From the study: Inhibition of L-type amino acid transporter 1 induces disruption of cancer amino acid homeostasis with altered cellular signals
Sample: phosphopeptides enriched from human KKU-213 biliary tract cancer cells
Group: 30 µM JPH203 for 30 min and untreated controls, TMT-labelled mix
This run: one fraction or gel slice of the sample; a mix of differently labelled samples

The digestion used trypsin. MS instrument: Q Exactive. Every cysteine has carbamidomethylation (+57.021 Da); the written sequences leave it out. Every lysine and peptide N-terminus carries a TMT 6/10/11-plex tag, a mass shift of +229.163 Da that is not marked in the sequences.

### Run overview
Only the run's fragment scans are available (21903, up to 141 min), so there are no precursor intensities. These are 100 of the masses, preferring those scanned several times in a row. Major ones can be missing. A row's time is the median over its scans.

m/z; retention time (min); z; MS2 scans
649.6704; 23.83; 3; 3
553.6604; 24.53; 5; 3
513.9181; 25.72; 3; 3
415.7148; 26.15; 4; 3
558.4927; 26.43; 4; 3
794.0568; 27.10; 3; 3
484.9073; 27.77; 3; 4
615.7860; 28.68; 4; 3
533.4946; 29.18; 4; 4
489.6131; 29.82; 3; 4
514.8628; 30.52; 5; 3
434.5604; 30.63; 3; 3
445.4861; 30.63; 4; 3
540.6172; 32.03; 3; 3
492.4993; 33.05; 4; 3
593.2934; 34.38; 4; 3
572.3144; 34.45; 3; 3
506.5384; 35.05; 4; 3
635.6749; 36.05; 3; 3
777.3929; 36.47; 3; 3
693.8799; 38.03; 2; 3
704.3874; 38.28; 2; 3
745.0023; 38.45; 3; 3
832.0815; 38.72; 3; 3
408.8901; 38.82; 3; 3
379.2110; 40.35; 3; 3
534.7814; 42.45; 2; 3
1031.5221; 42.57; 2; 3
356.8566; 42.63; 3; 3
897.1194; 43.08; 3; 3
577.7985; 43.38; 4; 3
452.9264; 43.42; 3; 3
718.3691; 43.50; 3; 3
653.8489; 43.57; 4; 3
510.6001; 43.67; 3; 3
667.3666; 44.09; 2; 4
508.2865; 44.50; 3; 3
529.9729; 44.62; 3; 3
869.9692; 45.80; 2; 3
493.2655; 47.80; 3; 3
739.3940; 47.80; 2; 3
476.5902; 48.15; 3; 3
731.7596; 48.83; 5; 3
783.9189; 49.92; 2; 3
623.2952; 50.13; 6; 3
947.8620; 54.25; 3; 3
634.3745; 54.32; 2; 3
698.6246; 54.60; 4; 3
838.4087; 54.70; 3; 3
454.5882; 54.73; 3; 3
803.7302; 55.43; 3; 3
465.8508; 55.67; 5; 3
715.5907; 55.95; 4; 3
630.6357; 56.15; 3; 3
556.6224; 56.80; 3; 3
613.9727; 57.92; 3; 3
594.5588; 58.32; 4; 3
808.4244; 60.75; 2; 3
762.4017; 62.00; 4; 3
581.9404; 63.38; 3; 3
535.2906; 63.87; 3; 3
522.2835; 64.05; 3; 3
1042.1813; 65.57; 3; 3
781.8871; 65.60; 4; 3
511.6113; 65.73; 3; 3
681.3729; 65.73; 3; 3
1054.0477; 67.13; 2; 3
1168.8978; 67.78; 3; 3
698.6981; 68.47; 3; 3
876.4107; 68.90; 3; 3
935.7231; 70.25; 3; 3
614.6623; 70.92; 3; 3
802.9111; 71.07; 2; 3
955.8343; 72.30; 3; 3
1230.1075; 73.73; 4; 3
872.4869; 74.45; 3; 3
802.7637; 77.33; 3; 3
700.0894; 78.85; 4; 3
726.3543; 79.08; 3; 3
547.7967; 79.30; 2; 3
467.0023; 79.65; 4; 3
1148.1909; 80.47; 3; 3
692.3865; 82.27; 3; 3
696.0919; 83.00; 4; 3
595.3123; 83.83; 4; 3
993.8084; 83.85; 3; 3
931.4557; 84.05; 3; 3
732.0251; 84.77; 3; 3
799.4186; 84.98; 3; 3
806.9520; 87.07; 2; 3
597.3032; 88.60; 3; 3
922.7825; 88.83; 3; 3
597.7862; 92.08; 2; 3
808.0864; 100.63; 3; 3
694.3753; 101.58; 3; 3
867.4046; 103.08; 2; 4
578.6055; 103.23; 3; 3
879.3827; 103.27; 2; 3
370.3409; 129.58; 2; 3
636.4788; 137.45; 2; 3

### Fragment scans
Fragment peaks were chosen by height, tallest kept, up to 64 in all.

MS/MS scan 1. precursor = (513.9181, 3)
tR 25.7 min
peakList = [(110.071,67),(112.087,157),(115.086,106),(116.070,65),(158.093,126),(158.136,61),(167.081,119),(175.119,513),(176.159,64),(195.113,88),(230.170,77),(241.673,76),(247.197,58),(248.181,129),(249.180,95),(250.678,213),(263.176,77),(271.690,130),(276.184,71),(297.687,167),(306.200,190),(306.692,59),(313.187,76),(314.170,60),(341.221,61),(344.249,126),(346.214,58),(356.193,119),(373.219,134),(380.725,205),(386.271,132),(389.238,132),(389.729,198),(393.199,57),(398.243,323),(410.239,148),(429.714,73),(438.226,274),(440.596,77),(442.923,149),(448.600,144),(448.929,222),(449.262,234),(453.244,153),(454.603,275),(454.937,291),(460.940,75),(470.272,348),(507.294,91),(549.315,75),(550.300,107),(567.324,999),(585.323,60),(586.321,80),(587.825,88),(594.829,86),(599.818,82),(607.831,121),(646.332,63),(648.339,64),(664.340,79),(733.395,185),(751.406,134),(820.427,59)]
Leading candidate: RRS(+79.97)PS(+79.97)PPPTR, probability 0.99
From: Serine/arginine repetitive matrix protein 1 (SRRM1, Q8IYB3)
Labelled peaks: y5 567.324; y1 175.119; y4 470.272; b5-H3PO4++ 438.226; b3-H3PO4++ 306.200; y7-H3PO4 733.395; imm R-NH3 112.087; y4-NH3 453.244; y3 373.219; b1 386.271; b2++ 271.690; y1-NH3 158.093; y3-NH3 356.193; y5-NH3 550.300; b2-NH3++ 263.176; intact tag 230.170; y5-H2O 549.315

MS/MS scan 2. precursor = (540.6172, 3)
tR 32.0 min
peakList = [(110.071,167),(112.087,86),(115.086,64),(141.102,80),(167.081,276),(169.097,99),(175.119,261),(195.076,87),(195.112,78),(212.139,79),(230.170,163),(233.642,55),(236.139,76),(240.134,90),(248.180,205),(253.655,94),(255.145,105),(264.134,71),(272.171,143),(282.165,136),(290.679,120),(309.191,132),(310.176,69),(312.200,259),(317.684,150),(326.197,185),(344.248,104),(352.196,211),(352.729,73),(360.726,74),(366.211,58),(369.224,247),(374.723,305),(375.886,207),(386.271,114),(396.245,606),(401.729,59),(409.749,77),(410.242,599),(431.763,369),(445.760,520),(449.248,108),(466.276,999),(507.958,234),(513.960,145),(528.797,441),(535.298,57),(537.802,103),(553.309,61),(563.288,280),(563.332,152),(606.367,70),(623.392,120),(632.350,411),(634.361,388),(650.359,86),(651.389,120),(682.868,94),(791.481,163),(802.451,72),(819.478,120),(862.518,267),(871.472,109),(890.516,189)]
Leading candidate: RHGAPAAPS(+79.97)PPPR, probability 0.99
From: TBC1 domain family member 10B (TBC1D10B, Q4KMP7)
Labelled peaks: y4 466.276; b6++ 410.242; b7++ 445.760; b9-H3PO4++ 528.797; y6-H3PO4 632.350; b4-NH3 634.361; b5++ 374.723; a7 862.518; y1 175.119; y3 369.224; precursor-H3PO4+++ 507.958; y3-NH3 352.196; b7 890.516; b4++ 326.197; imm H 110.071; a6 791.481; intact tag 230.170; b4-NH3++ 317.684; y2 272.171; b3-NH3++ 282.165; b3++ 290.679; b4 651.389; b6 819.478; a4 623.392; b1 386.271; y9-H3PO4 871.472; y4-NH3 449.248; y2-NH3 255.145; int. AP 169.097; b2-NH3++ 253.655; int. APA 240.134; imm R-NH3 112.087; int. AP-CO 141.102; int. PP 195.112; b6-NH3 802.451; b6-NH3++ 401.729; b5-NH3++ 366.211; y5-H3PO4 535.298; y4++ 233.642

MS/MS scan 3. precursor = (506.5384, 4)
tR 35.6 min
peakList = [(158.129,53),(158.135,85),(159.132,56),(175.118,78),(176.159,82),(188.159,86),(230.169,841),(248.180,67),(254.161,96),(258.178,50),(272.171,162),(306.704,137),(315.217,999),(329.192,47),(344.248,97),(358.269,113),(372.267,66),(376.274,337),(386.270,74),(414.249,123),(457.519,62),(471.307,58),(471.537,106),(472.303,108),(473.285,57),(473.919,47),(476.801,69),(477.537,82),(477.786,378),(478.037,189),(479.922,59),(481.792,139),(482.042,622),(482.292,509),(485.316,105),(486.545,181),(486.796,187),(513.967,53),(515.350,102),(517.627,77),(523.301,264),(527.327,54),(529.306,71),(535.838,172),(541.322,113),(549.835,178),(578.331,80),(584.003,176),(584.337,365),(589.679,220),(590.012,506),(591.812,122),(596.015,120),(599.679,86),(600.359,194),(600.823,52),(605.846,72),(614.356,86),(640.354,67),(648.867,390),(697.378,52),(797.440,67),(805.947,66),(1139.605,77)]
Leading candidate: RKPEEES(+79.97)PRK, probability 0.99
From: Nuclear autoantigenic sperm protein (NASP, P49321)
Labelled peaks: y3++ 315.217; intact tag 230.169; precursor-H3PO4++++ 482.042; precursor-H3PO4++++ isotope 482.292; b7-H3PO4++ 648.867; y1 376.274; b5++ 549.835; y3-NH3++ 306.704; y5-H3PO4++ 414.249; y8-H3PO4++ 591.812; b5-NH3++ 541.322; b4++ 485.316; y2-NH3 515.350; b6++ 614.356; b1 386.270; b6-NH3++ 605.846; b4-NH3++ 476.801; b2++ 372.267; y2-NH3++ 258.178

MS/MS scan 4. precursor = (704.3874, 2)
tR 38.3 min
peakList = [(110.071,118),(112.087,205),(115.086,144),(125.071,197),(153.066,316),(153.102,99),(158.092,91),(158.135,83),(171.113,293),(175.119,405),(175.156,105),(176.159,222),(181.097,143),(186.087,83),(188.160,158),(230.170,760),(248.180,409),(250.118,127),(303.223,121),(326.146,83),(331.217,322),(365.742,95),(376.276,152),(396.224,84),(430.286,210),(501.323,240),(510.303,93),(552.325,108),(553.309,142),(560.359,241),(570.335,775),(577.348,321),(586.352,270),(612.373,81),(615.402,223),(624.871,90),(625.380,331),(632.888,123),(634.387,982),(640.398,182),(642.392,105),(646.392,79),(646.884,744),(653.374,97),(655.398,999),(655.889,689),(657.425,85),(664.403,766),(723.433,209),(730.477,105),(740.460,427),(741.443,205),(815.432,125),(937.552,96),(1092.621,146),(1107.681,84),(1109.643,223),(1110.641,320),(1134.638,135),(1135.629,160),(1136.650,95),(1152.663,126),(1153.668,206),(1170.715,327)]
Leading candidate: TVART(+79.97)PLGQR, probability 0.99
From: Serine/arginine repetitive matrix protein 2 (SRRM2, Q9UQ35)
Labelled peaks: precursor-H3PO4++ 655.398; y5 570.335; intact tag 230.170; b5-H3PO4 740.460; y1 175.119; b1 331.217; b3 501.323; b2 430.286; imm R-NH3 112.087; b4-NH3 640.398; a1 303.223; y6-H3PO4 653.374; y1-NH3 158.092; b4 657.425; int. PLGQ 396.224

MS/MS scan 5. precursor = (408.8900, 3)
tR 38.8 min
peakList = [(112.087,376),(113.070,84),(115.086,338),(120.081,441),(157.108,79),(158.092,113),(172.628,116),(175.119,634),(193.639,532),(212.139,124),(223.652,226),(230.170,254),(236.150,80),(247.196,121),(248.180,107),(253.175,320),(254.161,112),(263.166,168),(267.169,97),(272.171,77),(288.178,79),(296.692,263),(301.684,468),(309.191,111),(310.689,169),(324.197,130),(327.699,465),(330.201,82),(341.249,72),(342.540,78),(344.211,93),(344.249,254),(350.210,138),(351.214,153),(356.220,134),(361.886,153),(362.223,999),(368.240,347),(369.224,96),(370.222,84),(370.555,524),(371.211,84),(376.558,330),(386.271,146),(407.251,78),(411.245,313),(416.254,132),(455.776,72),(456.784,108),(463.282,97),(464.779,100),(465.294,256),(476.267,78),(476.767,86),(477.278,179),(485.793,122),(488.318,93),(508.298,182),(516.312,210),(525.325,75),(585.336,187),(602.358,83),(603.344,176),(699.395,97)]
Leading candidate: RFS(+79.97)PPRR, probability 0.99
From: RNA-binding protein with serine-rich domain 1 (RNPS1, Q15287)
Labelled peaks: y1 175.119; b1++ 193.639; b3-H3PO4++ 301.684; imm F 120.081; imm R-NH3 112.087; y3-NH3 411.245; intact tag 230.170; b2-NH3 516.312; y4-NH3 508.298; y4++ 263.166; int. PPR 351.214; b1 386.271; b4-H3PO4++ 350.210; y1-NH3 158.092; b2++ 267.169; y6-H3PO4++ 371.211; b3-H3PO4 602.358; y1-H2O 157.108; y4 525.325

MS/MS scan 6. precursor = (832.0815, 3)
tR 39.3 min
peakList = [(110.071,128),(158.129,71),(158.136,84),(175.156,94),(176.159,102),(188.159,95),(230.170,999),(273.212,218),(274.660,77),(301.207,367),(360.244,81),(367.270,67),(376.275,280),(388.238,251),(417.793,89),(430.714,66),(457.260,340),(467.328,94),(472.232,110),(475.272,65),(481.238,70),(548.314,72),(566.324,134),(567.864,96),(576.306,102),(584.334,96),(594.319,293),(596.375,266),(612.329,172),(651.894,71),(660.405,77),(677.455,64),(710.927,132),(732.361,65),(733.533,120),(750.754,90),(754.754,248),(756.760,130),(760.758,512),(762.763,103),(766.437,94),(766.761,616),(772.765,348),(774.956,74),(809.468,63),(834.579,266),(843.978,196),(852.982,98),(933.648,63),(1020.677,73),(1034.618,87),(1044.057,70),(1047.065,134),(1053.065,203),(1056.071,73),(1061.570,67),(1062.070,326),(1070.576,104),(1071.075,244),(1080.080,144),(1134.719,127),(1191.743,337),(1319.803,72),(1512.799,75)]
Leading candidate: ASSHS(+79.97)S(+79.97)QTQGGGSVTKK, probability 0.95
From: Prelamin-A/C (LMNA, P02545)
Labelled peaks: intact tag 230.170; b1 301.207; b3-H2O 457.260; y8 1191.743; b4-H2O 594.319; y1 376.275; y8++ 596.375; y3 834.579; b2 388.238; a1 273.212; b4 612.329; y10++ 710.927; imm H 110.071; y7 1134.719; y2 733.533; y7++ 567.864; a4 584.334; y4++ 467.328; y11-NH3++ 766.437; y3++ 417.793; a2 360.244; y9++ 660.405; y11++ 774.956; y5 1020.677; y9 1319.803; y9-NH3++ 651.894; y2++ 367.270; b3 475.272; y12-H3PO4++ 809.468; y4 933.648

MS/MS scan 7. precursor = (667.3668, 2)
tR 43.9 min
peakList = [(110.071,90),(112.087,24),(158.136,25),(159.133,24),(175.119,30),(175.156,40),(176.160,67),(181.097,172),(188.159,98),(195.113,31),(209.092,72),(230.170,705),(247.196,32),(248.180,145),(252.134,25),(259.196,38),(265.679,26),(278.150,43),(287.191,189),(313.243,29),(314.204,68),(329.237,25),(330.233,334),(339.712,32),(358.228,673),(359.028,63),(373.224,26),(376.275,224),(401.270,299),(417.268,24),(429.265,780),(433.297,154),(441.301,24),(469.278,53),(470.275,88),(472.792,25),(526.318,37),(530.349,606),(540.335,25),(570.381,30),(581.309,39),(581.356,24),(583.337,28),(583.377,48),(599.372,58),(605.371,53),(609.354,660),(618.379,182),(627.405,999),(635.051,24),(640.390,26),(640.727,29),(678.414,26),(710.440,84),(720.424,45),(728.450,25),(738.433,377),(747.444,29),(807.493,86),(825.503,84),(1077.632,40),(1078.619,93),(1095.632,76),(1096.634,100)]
Leading candidate: GAAPT(+79.97)PPGK, probability 0.99
From: Treacle protein (TCOF1, Q13428)
Labelled peaks: y4 627.405; b3 429.265; intact tag 230.170; b2 358.228; b5-H3PO4 609.354; y3 530.349; a2 330.233; a3 401.270; y1 376.275; b1 287.191; precursor-H3PO4++ 618.379; y2 433.297; y6-H3PO4 807.493; y5-H3PO4 710.440; y4++ 314.204; a1 259.196; b4 526.318; int. PP 195.113; int. PPG 252.134

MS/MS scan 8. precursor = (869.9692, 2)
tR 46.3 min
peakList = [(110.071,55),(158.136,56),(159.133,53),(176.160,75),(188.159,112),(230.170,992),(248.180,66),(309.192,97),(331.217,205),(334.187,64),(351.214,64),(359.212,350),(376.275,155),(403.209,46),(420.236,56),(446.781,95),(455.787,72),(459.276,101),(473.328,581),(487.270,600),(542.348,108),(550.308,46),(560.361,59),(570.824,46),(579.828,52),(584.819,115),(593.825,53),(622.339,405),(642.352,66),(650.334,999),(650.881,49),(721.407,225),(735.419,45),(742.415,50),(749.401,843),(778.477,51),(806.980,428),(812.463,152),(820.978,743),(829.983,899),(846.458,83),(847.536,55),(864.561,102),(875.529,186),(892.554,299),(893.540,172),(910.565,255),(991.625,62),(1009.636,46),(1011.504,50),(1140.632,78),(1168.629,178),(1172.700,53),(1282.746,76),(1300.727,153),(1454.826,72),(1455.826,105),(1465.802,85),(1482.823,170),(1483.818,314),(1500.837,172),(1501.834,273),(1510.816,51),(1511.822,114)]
Leading candidate: EQYVPPRS(+79.97)PK, probability 0.99
From: La-related protein 4 (LARP4, Q71RC2)
Labelled peaks: b3 650.334; intact tag 230.170; b4 749.401; precursor-H3PO4++ 820.978; b2 487.270; y2 473.328; a3 622.339; b1 359.212; y6-H3PO4 892.554; a4 721.407; a1 331.217; b8-H3PO4 1168.629; y1 376.275; b8-H3PO4++ 584.819; y3-H3PO4 542.348; a2 459.276; y6-H3PO4++ 446.781; b5 846.458; y9-H3PO4 1282.746; int. PPR 351.214; y7-H3PO4 991.625; b7++ 550.308

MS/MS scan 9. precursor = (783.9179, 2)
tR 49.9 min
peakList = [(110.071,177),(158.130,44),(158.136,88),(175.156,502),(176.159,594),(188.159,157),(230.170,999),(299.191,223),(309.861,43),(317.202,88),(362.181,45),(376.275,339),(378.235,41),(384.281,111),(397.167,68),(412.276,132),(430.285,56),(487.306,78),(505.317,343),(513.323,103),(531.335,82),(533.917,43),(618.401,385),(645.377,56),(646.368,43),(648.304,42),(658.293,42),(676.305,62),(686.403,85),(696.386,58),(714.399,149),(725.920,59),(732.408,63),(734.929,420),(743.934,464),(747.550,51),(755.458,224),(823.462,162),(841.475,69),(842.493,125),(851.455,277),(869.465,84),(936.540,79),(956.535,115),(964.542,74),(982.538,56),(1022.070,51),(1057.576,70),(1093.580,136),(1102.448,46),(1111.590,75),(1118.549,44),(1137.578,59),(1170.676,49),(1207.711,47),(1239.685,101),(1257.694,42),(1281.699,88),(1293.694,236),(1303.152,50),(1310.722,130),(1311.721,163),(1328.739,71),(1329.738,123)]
Leading candidate: S(+79.97)LTNSHLEK, probability 0.90 / SLT(+79.97)NSHLEK, probability 0.05
From: Sodium-coupled neutral amino acid symporter 1 (SLC38A1, Q9H2H9)
Labelled peaks for the leading candidate: intact tag 230.170; precursor-H3PO4++ 734.929; y3 618.401; y2 505.317; y1 376.275; b6-H3PO4 851.455; y4 755.458; imm H 110.071; b5-H3PO4 714.399; b8-H3PO4 1093.580; b2-H3PO4 412.276; y5 842.493; y6 956.535; b3-H3PO4 513.323; y2-H2O 487.306; b7-H3PO4 964.542; y7 1057.576; b1 397.167; y8 1170.676; y4++ 378.235

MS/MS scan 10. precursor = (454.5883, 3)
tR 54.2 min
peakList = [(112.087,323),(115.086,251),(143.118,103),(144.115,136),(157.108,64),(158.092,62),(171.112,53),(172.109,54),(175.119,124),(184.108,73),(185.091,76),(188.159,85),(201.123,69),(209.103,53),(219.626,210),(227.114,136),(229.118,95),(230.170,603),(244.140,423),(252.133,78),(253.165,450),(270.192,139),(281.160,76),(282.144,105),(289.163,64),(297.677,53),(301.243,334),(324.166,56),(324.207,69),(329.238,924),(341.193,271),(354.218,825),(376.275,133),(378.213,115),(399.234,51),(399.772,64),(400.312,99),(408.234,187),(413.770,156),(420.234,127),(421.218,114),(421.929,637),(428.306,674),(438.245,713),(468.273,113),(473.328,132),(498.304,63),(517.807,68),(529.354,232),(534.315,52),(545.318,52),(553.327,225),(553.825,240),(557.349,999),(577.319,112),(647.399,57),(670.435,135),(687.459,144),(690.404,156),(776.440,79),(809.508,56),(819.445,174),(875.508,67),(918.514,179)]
Leading candidate: VVELRPPS(+79.97)R, probability 0.99
From: PHD and RING finger domain-containing protein 1 (PHRF1, Q9P1Y6)
Labelled peaks: b3 557.349; b1 329.238; y6-H3PO4++ 354.218; y4-H3PO4 438.245; b2 428.306; precursor-H3PO4+++ 421.929; intact tag 230.170; y2-H3PO4 244.140; a1 301.243; imm R-NH3 112.087; y3-H3PO4 341.193; a3 529.354; y4-H3PO4++ 219.626; b5++ 413.770; int. LR 270.192; b4 670.435; y1 175.119; y8-H3PO4++ 468.273; a2 400.312; int. VE 229.118; int. VE-CO 201.123; y1-H2O 157.108; int. VELR 498.304; y1-NH3 158.092; b5-NH3 809.508; y5-H3PO4++ 297.677; int. ELR 399.234

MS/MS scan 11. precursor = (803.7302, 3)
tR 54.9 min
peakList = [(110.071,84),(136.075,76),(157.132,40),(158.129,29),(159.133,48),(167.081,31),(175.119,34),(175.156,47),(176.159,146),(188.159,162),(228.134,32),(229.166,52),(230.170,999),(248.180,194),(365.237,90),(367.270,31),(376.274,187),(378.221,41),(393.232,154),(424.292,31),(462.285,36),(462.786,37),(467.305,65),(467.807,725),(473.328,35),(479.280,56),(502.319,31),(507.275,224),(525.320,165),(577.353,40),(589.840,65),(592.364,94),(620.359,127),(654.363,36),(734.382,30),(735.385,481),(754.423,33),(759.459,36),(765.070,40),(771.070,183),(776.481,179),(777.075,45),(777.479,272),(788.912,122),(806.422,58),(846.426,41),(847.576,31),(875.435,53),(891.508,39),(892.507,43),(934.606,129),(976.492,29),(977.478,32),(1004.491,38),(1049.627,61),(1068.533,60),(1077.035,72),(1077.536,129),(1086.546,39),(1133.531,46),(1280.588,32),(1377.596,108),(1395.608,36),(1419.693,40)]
Leading candidate: YNLDAS(+79.97)EEEDSNKK, probability 0.99
From: Zinc finger Ran-binding domain-containing protein 2 (ZRANB2, O95218)
Labelled peaks: intact tag 230.170; y4++ 467.807; b4 735.385; b2 507.275; y1 376.274; precursor-H3PO4+++ 771.070; y5++ 525.320; b1 393.232; y4 934.606; b3 620.359; y10-H3PO4++ 788.912; b10-H3PO4 1377.596; a3 592.364; a1 365.237; imm Y 136.075; y6++ 589.840; y5 1049.627; b5 806.422; a2 479.280; b8-H3PO4 1133.531; y11-H3PO4++ 846.426; b7-H3PO4 1004.491; y7++ 654.363; int. NL 228.134; y2++ 367.270; y3 847.576; y3++ 424.292

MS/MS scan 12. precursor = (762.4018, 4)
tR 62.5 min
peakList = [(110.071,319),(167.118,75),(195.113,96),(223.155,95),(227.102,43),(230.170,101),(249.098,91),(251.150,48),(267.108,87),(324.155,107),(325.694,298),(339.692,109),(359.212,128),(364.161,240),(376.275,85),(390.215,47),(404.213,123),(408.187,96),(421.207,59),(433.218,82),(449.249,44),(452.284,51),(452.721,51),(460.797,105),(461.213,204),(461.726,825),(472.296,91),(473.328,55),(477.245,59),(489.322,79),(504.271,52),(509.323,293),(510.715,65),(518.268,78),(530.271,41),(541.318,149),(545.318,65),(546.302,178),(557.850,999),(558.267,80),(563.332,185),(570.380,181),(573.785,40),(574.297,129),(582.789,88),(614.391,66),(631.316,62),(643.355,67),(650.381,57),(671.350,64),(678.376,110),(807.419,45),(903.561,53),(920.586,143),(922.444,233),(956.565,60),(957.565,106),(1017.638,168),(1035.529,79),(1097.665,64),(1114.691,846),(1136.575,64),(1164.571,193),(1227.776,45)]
Leading candidate: ELS(+79.97)HEDLEPPPEHIPPPPRPPK, probability 0.99
From: Tyrosine-protein phosphatase non-receptor type 1 (PTPN1, P18031)
Labelled peaks: y8++ 557.850; y8 1114.691; b6-H3PO4++ 461.726; imm H 110.071; y7++ 509.323; int. PEH 364.161; b6-H3PO4 922.444; int. PPEH 461.213; b8-H3PO4 1164.571; y13+++ 563.332; y3 570.380; y7 1017.638; b3-H3PO4 541.318; y6 920.586; int. PPEHI 574.297; b1 359.212; b5-H3PO4++ 404.213; b4-H3PO4 678.376; b4-H3PO4++ 339.692; int. EPP 324.155; y6++ 460.797; intact tag 230.170; int. PP 195.113; int. HI-CO 223.155; b2 472.296; int. HE-H2O 249.098; b8-H3PO4++ 582.789; int. HE 267.108; y1 376.275; int. PPPEH 558.267; b7-H3PO4 1035.529; b7-H3PO4++ 518.268; int. PP-CO 167.118; y9++ 614.391; int. PPPPR 545.318; b6++ 510.715; int. PPPEHI 671.350; y8-NH3 1097.665; b9-H3PO4++ 631.316; int. EPPP 421.207; int. PEHI 477.245; y2 473.328; y6-NH3 903.561; y6-NH3++ 452.284; int. HI 251.150; y9 1227.776; b5-H3PO4 807.419; int. EP 227.102

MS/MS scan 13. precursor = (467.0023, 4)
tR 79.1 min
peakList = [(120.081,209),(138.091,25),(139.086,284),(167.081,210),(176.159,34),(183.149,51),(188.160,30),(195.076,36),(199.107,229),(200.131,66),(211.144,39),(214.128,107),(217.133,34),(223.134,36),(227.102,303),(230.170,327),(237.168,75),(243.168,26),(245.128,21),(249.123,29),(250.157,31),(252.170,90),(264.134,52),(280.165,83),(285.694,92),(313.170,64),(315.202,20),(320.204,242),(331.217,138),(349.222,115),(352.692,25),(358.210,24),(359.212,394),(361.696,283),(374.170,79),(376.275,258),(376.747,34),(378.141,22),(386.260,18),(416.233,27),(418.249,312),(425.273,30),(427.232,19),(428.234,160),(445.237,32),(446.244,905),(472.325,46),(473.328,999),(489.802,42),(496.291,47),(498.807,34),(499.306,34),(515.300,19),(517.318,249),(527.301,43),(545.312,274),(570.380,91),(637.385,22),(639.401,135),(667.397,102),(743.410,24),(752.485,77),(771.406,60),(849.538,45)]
Leading candidate: ESVPEFPLS(+79.97)PPK, probability 0.99
From: Stathmin (STMN1, P16949)
Labelled peaks: y2 473.328; b2 446.244; b1 359.212; intact tag 230.170; a2 418.249; int. PE 227.102; b3 545.312; y1 376.275; a3 517.318; y4-H3PO4++ 320.204; int. PE-CO 199.107; imm F 120.081; b2-H2O 428.234; a1 331.217; y4-H3PO4 639.401; y3++ 285.694; y3 570.380; int. PEF 374.170; y5-H3PO4 752.485; y2++ 237.168; b5 771.406; int. PL-CO 183.149; y6-H3PO4 849.538; b3-H2O 527.301; int. PL 211.144; y5-H3PO4++ 376.747; int. FP-CO 217.133; y7-H3PO4++ isotope 499.306; y7-H3PO4++ 498.807; y6-H3PO4++ 425.273; int. FPL 358.210; a5 743.410; int. PLS(+79.97) 378.141; int. FP 245.128

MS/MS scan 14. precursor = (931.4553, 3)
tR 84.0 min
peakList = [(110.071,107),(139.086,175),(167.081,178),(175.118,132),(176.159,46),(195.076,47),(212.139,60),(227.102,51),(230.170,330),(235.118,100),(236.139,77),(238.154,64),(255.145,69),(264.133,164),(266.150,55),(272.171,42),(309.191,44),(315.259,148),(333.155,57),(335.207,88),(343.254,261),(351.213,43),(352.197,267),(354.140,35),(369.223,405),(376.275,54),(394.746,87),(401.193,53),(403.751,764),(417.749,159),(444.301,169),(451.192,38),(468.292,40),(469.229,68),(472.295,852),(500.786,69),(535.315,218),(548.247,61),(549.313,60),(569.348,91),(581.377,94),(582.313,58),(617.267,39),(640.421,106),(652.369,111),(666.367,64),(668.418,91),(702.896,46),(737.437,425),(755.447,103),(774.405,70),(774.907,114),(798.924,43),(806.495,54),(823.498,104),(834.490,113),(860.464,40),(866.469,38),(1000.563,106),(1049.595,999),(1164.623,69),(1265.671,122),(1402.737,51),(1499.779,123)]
Leading candidate: LEPVS(+79.97)PPS(+79.97)PPHTDPELELVPPR, probability 0.99
From: Nuclear receptor corepressor 2 (NCOR2, Q9Y618)
Labelled peaks: y9 1049.595; b2 472.295; b5-H3PO4 737.437; y3 369.223; intact tag 230.170; y3-NH3 352.197; b1 343.254; a2 444.301; a1 315.259; y1 175.118; y13 1499.779; y11 1265.671; b6-H3PO4 834.490; imm H 110.071; a4 640.421; y7 823.498; int. PH 235.118; y5 581.377; b4 668.418; b3 569.348; y2-NH3 255.145; y10 1164.623; int. PELE 469.229; int. PPHTD 548.247; int. PELEL 582.313; int. EP 227.102; y12 1402.737; y3-H2O 351.213; y14++ 798.924; y2 272.171; y4 468.292; int. PHTD 451.192; int. HTD 354.140

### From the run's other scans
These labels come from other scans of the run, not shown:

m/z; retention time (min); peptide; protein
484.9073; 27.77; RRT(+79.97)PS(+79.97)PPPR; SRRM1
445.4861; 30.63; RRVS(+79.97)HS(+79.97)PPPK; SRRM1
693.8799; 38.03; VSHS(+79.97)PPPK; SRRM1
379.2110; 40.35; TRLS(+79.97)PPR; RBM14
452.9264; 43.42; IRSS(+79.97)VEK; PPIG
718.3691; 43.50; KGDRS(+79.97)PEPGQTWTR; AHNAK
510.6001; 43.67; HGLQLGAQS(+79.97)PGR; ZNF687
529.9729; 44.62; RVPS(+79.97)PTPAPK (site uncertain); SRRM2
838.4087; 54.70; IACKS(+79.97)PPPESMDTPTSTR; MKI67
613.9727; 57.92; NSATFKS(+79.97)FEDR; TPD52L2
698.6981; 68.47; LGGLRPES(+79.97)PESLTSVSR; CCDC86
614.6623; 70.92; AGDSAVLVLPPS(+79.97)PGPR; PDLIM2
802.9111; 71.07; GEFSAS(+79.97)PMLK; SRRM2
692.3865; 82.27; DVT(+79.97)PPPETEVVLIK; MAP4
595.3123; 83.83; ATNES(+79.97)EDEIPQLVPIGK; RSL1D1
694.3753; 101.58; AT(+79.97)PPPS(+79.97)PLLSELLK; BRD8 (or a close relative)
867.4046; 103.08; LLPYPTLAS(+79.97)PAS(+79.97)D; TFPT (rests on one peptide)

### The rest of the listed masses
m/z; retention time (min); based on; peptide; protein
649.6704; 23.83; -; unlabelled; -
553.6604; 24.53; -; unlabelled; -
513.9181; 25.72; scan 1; RRS(+79.97)PS(+79.97)PPPTR; SRRM1
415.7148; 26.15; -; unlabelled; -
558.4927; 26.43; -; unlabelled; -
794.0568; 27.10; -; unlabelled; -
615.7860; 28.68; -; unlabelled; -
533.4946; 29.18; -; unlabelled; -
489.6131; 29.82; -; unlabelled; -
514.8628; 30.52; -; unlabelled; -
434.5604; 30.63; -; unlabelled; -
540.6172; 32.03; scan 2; RHGAPAAPS(+79.97)PPPR; TBC1D10B
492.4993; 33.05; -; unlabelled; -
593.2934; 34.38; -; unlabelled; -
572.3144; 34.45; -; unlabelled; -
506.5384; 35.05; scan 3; RKPEEES(+79.97)PRK; NASP
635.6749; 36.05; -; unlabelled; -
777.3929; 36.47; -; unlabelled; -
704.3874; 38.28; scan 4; TVART(+79.97)PLGQR; SRRM2
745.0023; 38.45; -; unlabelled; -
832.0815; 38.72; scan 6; ASSHS(+79.97)S(+79.97)QTQGGGSVTKK; LMNA
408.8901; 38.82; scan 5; RFS(+79.97)PPRR; RNPS1
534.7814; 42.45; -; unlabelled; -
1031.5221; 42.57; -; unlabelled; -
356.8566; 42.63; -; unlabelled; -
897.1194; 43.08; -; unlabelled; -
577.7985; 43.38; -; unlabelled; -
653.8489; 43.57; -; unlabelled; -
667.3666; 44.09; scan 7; GAAPT(+79.97)PPGK; TCOF1
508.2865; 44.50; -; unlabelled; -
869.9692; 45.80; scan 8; EQYVPPRS(+79.97)PK; LARP4
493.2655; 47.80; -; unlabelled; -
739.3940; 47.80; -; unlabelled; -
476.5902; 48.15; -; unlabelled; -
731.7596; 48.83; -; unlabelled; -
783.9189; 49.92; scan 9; S(+79.97)LTNSHLEK (site uncertain); SLC38A1
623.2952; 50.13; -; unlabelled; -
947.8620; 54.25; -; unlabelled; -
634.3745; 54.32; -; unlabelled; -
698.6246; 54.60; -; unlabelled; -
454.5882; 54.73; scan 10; VVELRPPS(+79.97)R; PHRF1
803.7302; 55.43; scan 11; YNLDAS(+79.97)EEEDSNKK; ZRANB2
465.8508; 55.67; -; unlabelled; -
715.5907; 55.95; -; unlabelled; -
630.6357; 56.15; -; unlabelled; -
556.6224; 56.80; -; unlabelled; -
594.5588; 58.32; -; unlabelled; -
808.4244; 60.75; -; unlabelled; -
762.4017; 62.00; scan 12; ELS(+79.97)HEDLEPPPEHIPPPPRPPK; PTPN1
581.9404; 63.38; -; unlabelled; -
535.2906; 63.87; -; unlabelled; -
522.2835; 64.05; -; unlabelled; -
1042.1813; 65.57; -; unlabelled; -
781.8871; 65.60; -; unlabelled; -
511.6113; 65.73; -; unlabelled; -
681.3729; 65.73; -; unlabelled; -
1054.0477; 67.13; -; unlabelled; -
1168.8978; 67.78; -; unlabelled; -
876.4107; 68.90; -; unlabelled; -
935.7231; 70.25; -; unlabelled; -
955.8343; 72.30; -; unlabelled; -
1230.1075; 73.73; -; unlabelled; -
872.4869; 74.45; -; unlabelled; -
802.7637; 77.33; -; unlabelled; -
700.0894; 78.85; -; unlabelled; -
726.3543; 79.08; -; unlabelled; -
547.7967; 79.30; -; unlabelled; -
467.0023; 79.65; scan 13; ESVPEFPLS(+79.97)PPK; STMN1
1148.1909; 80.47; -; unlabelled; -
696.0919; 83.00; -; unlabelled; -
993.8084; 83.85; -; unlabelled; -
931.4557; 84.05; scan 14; LEPVS(+79.97)PPS(+79.97)PPHTDPELELVPPR; NCOR2
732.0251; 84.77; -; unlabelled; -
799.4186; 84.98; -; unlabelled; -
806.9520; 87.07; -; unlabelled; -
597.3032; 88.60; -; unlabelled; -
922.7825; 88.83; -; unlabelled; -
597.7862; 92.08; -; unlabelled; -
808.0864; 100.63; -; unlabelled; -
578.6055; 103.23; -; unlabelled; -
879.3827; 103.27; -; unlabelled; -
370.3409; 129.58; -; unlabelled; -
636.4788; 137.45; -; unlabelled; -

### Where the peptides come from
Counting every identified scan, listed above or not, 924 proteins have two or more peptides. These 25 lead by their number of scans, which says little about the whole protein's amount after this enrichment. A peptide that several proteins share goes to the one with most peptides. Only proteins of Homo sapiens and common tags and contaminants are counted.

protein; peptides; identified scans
Serine/arginine repetitive matrix protein 2 (SRRM2, Q9UQ35); 66; 222
Serine/arginine repetitive matrix protein 1 (SRRM1, Q8IYB3); 32; 140
Neuroblast differentiation-associated protein AHNAK (AHNAK, Q09666); 41; 94
Plectin (PLEC, Q15149); 15; 77
Proliferation marker protein Ki-67 (MKI67, P46013); 31; 63
Treacle protein (TCOF1, Q13428); 18; 60
Microtubule-associated protein 4 (MAP4, P27816); 12; 60
Thyroid hormone receptor-associated protein 3 (THRAP3, Q9Y2W1); 16; 59
Bcl-2-associated transcription factor 1 (BCLAF1, Q9NYF8); 17; 58
Prelamin-A/C (LMNA, P02545); 15; 56
TP53-binding protein 1 (TP53BP1, Q12888); 16; 52
Nuclear ubiquitous casein and cyclin-dependent kinase substrate 1 (NUCKS1, Q9H1E3); 9; 50
Ribosomal L1 domain-containing protein 1 (RSL1D1, O76021); 11; 42
La-related protein 1 (LARP1, Q6PKG0); 9; 42
Stathmin (STMN1, P16949); 6; 42
Serine/arginine-rich splicing factor 6 (SRSF6, Q13247); 7; 38
Reticulon-4 (RTN4, Q9NQC3); 8; 36
Ataxin-2-like protein (ATXN2L, Q8WWM7); 5; 36
High mobility group protein HMG-I/HMG-Y (HMGA1, P17096); 5; 35
Isoform 4 of Splicing factor 1 (SF1, Q15637-4) (or a close relative); 2; 35
Zinc finger CCCH domain-containing protein 13 (ZC3H13, Q5T200); 15; 34
Histone H1.4 (H1-4, P10412); 3; 34
RNA-binding protein 14 (RBM14, Q96PK6); 8; 33
Tight junction protein 2 (TJP2, Q9UDY2); 16; 32
Cyclin-dependent kinase 12 (CDK12, Q9NYV4); 10; 32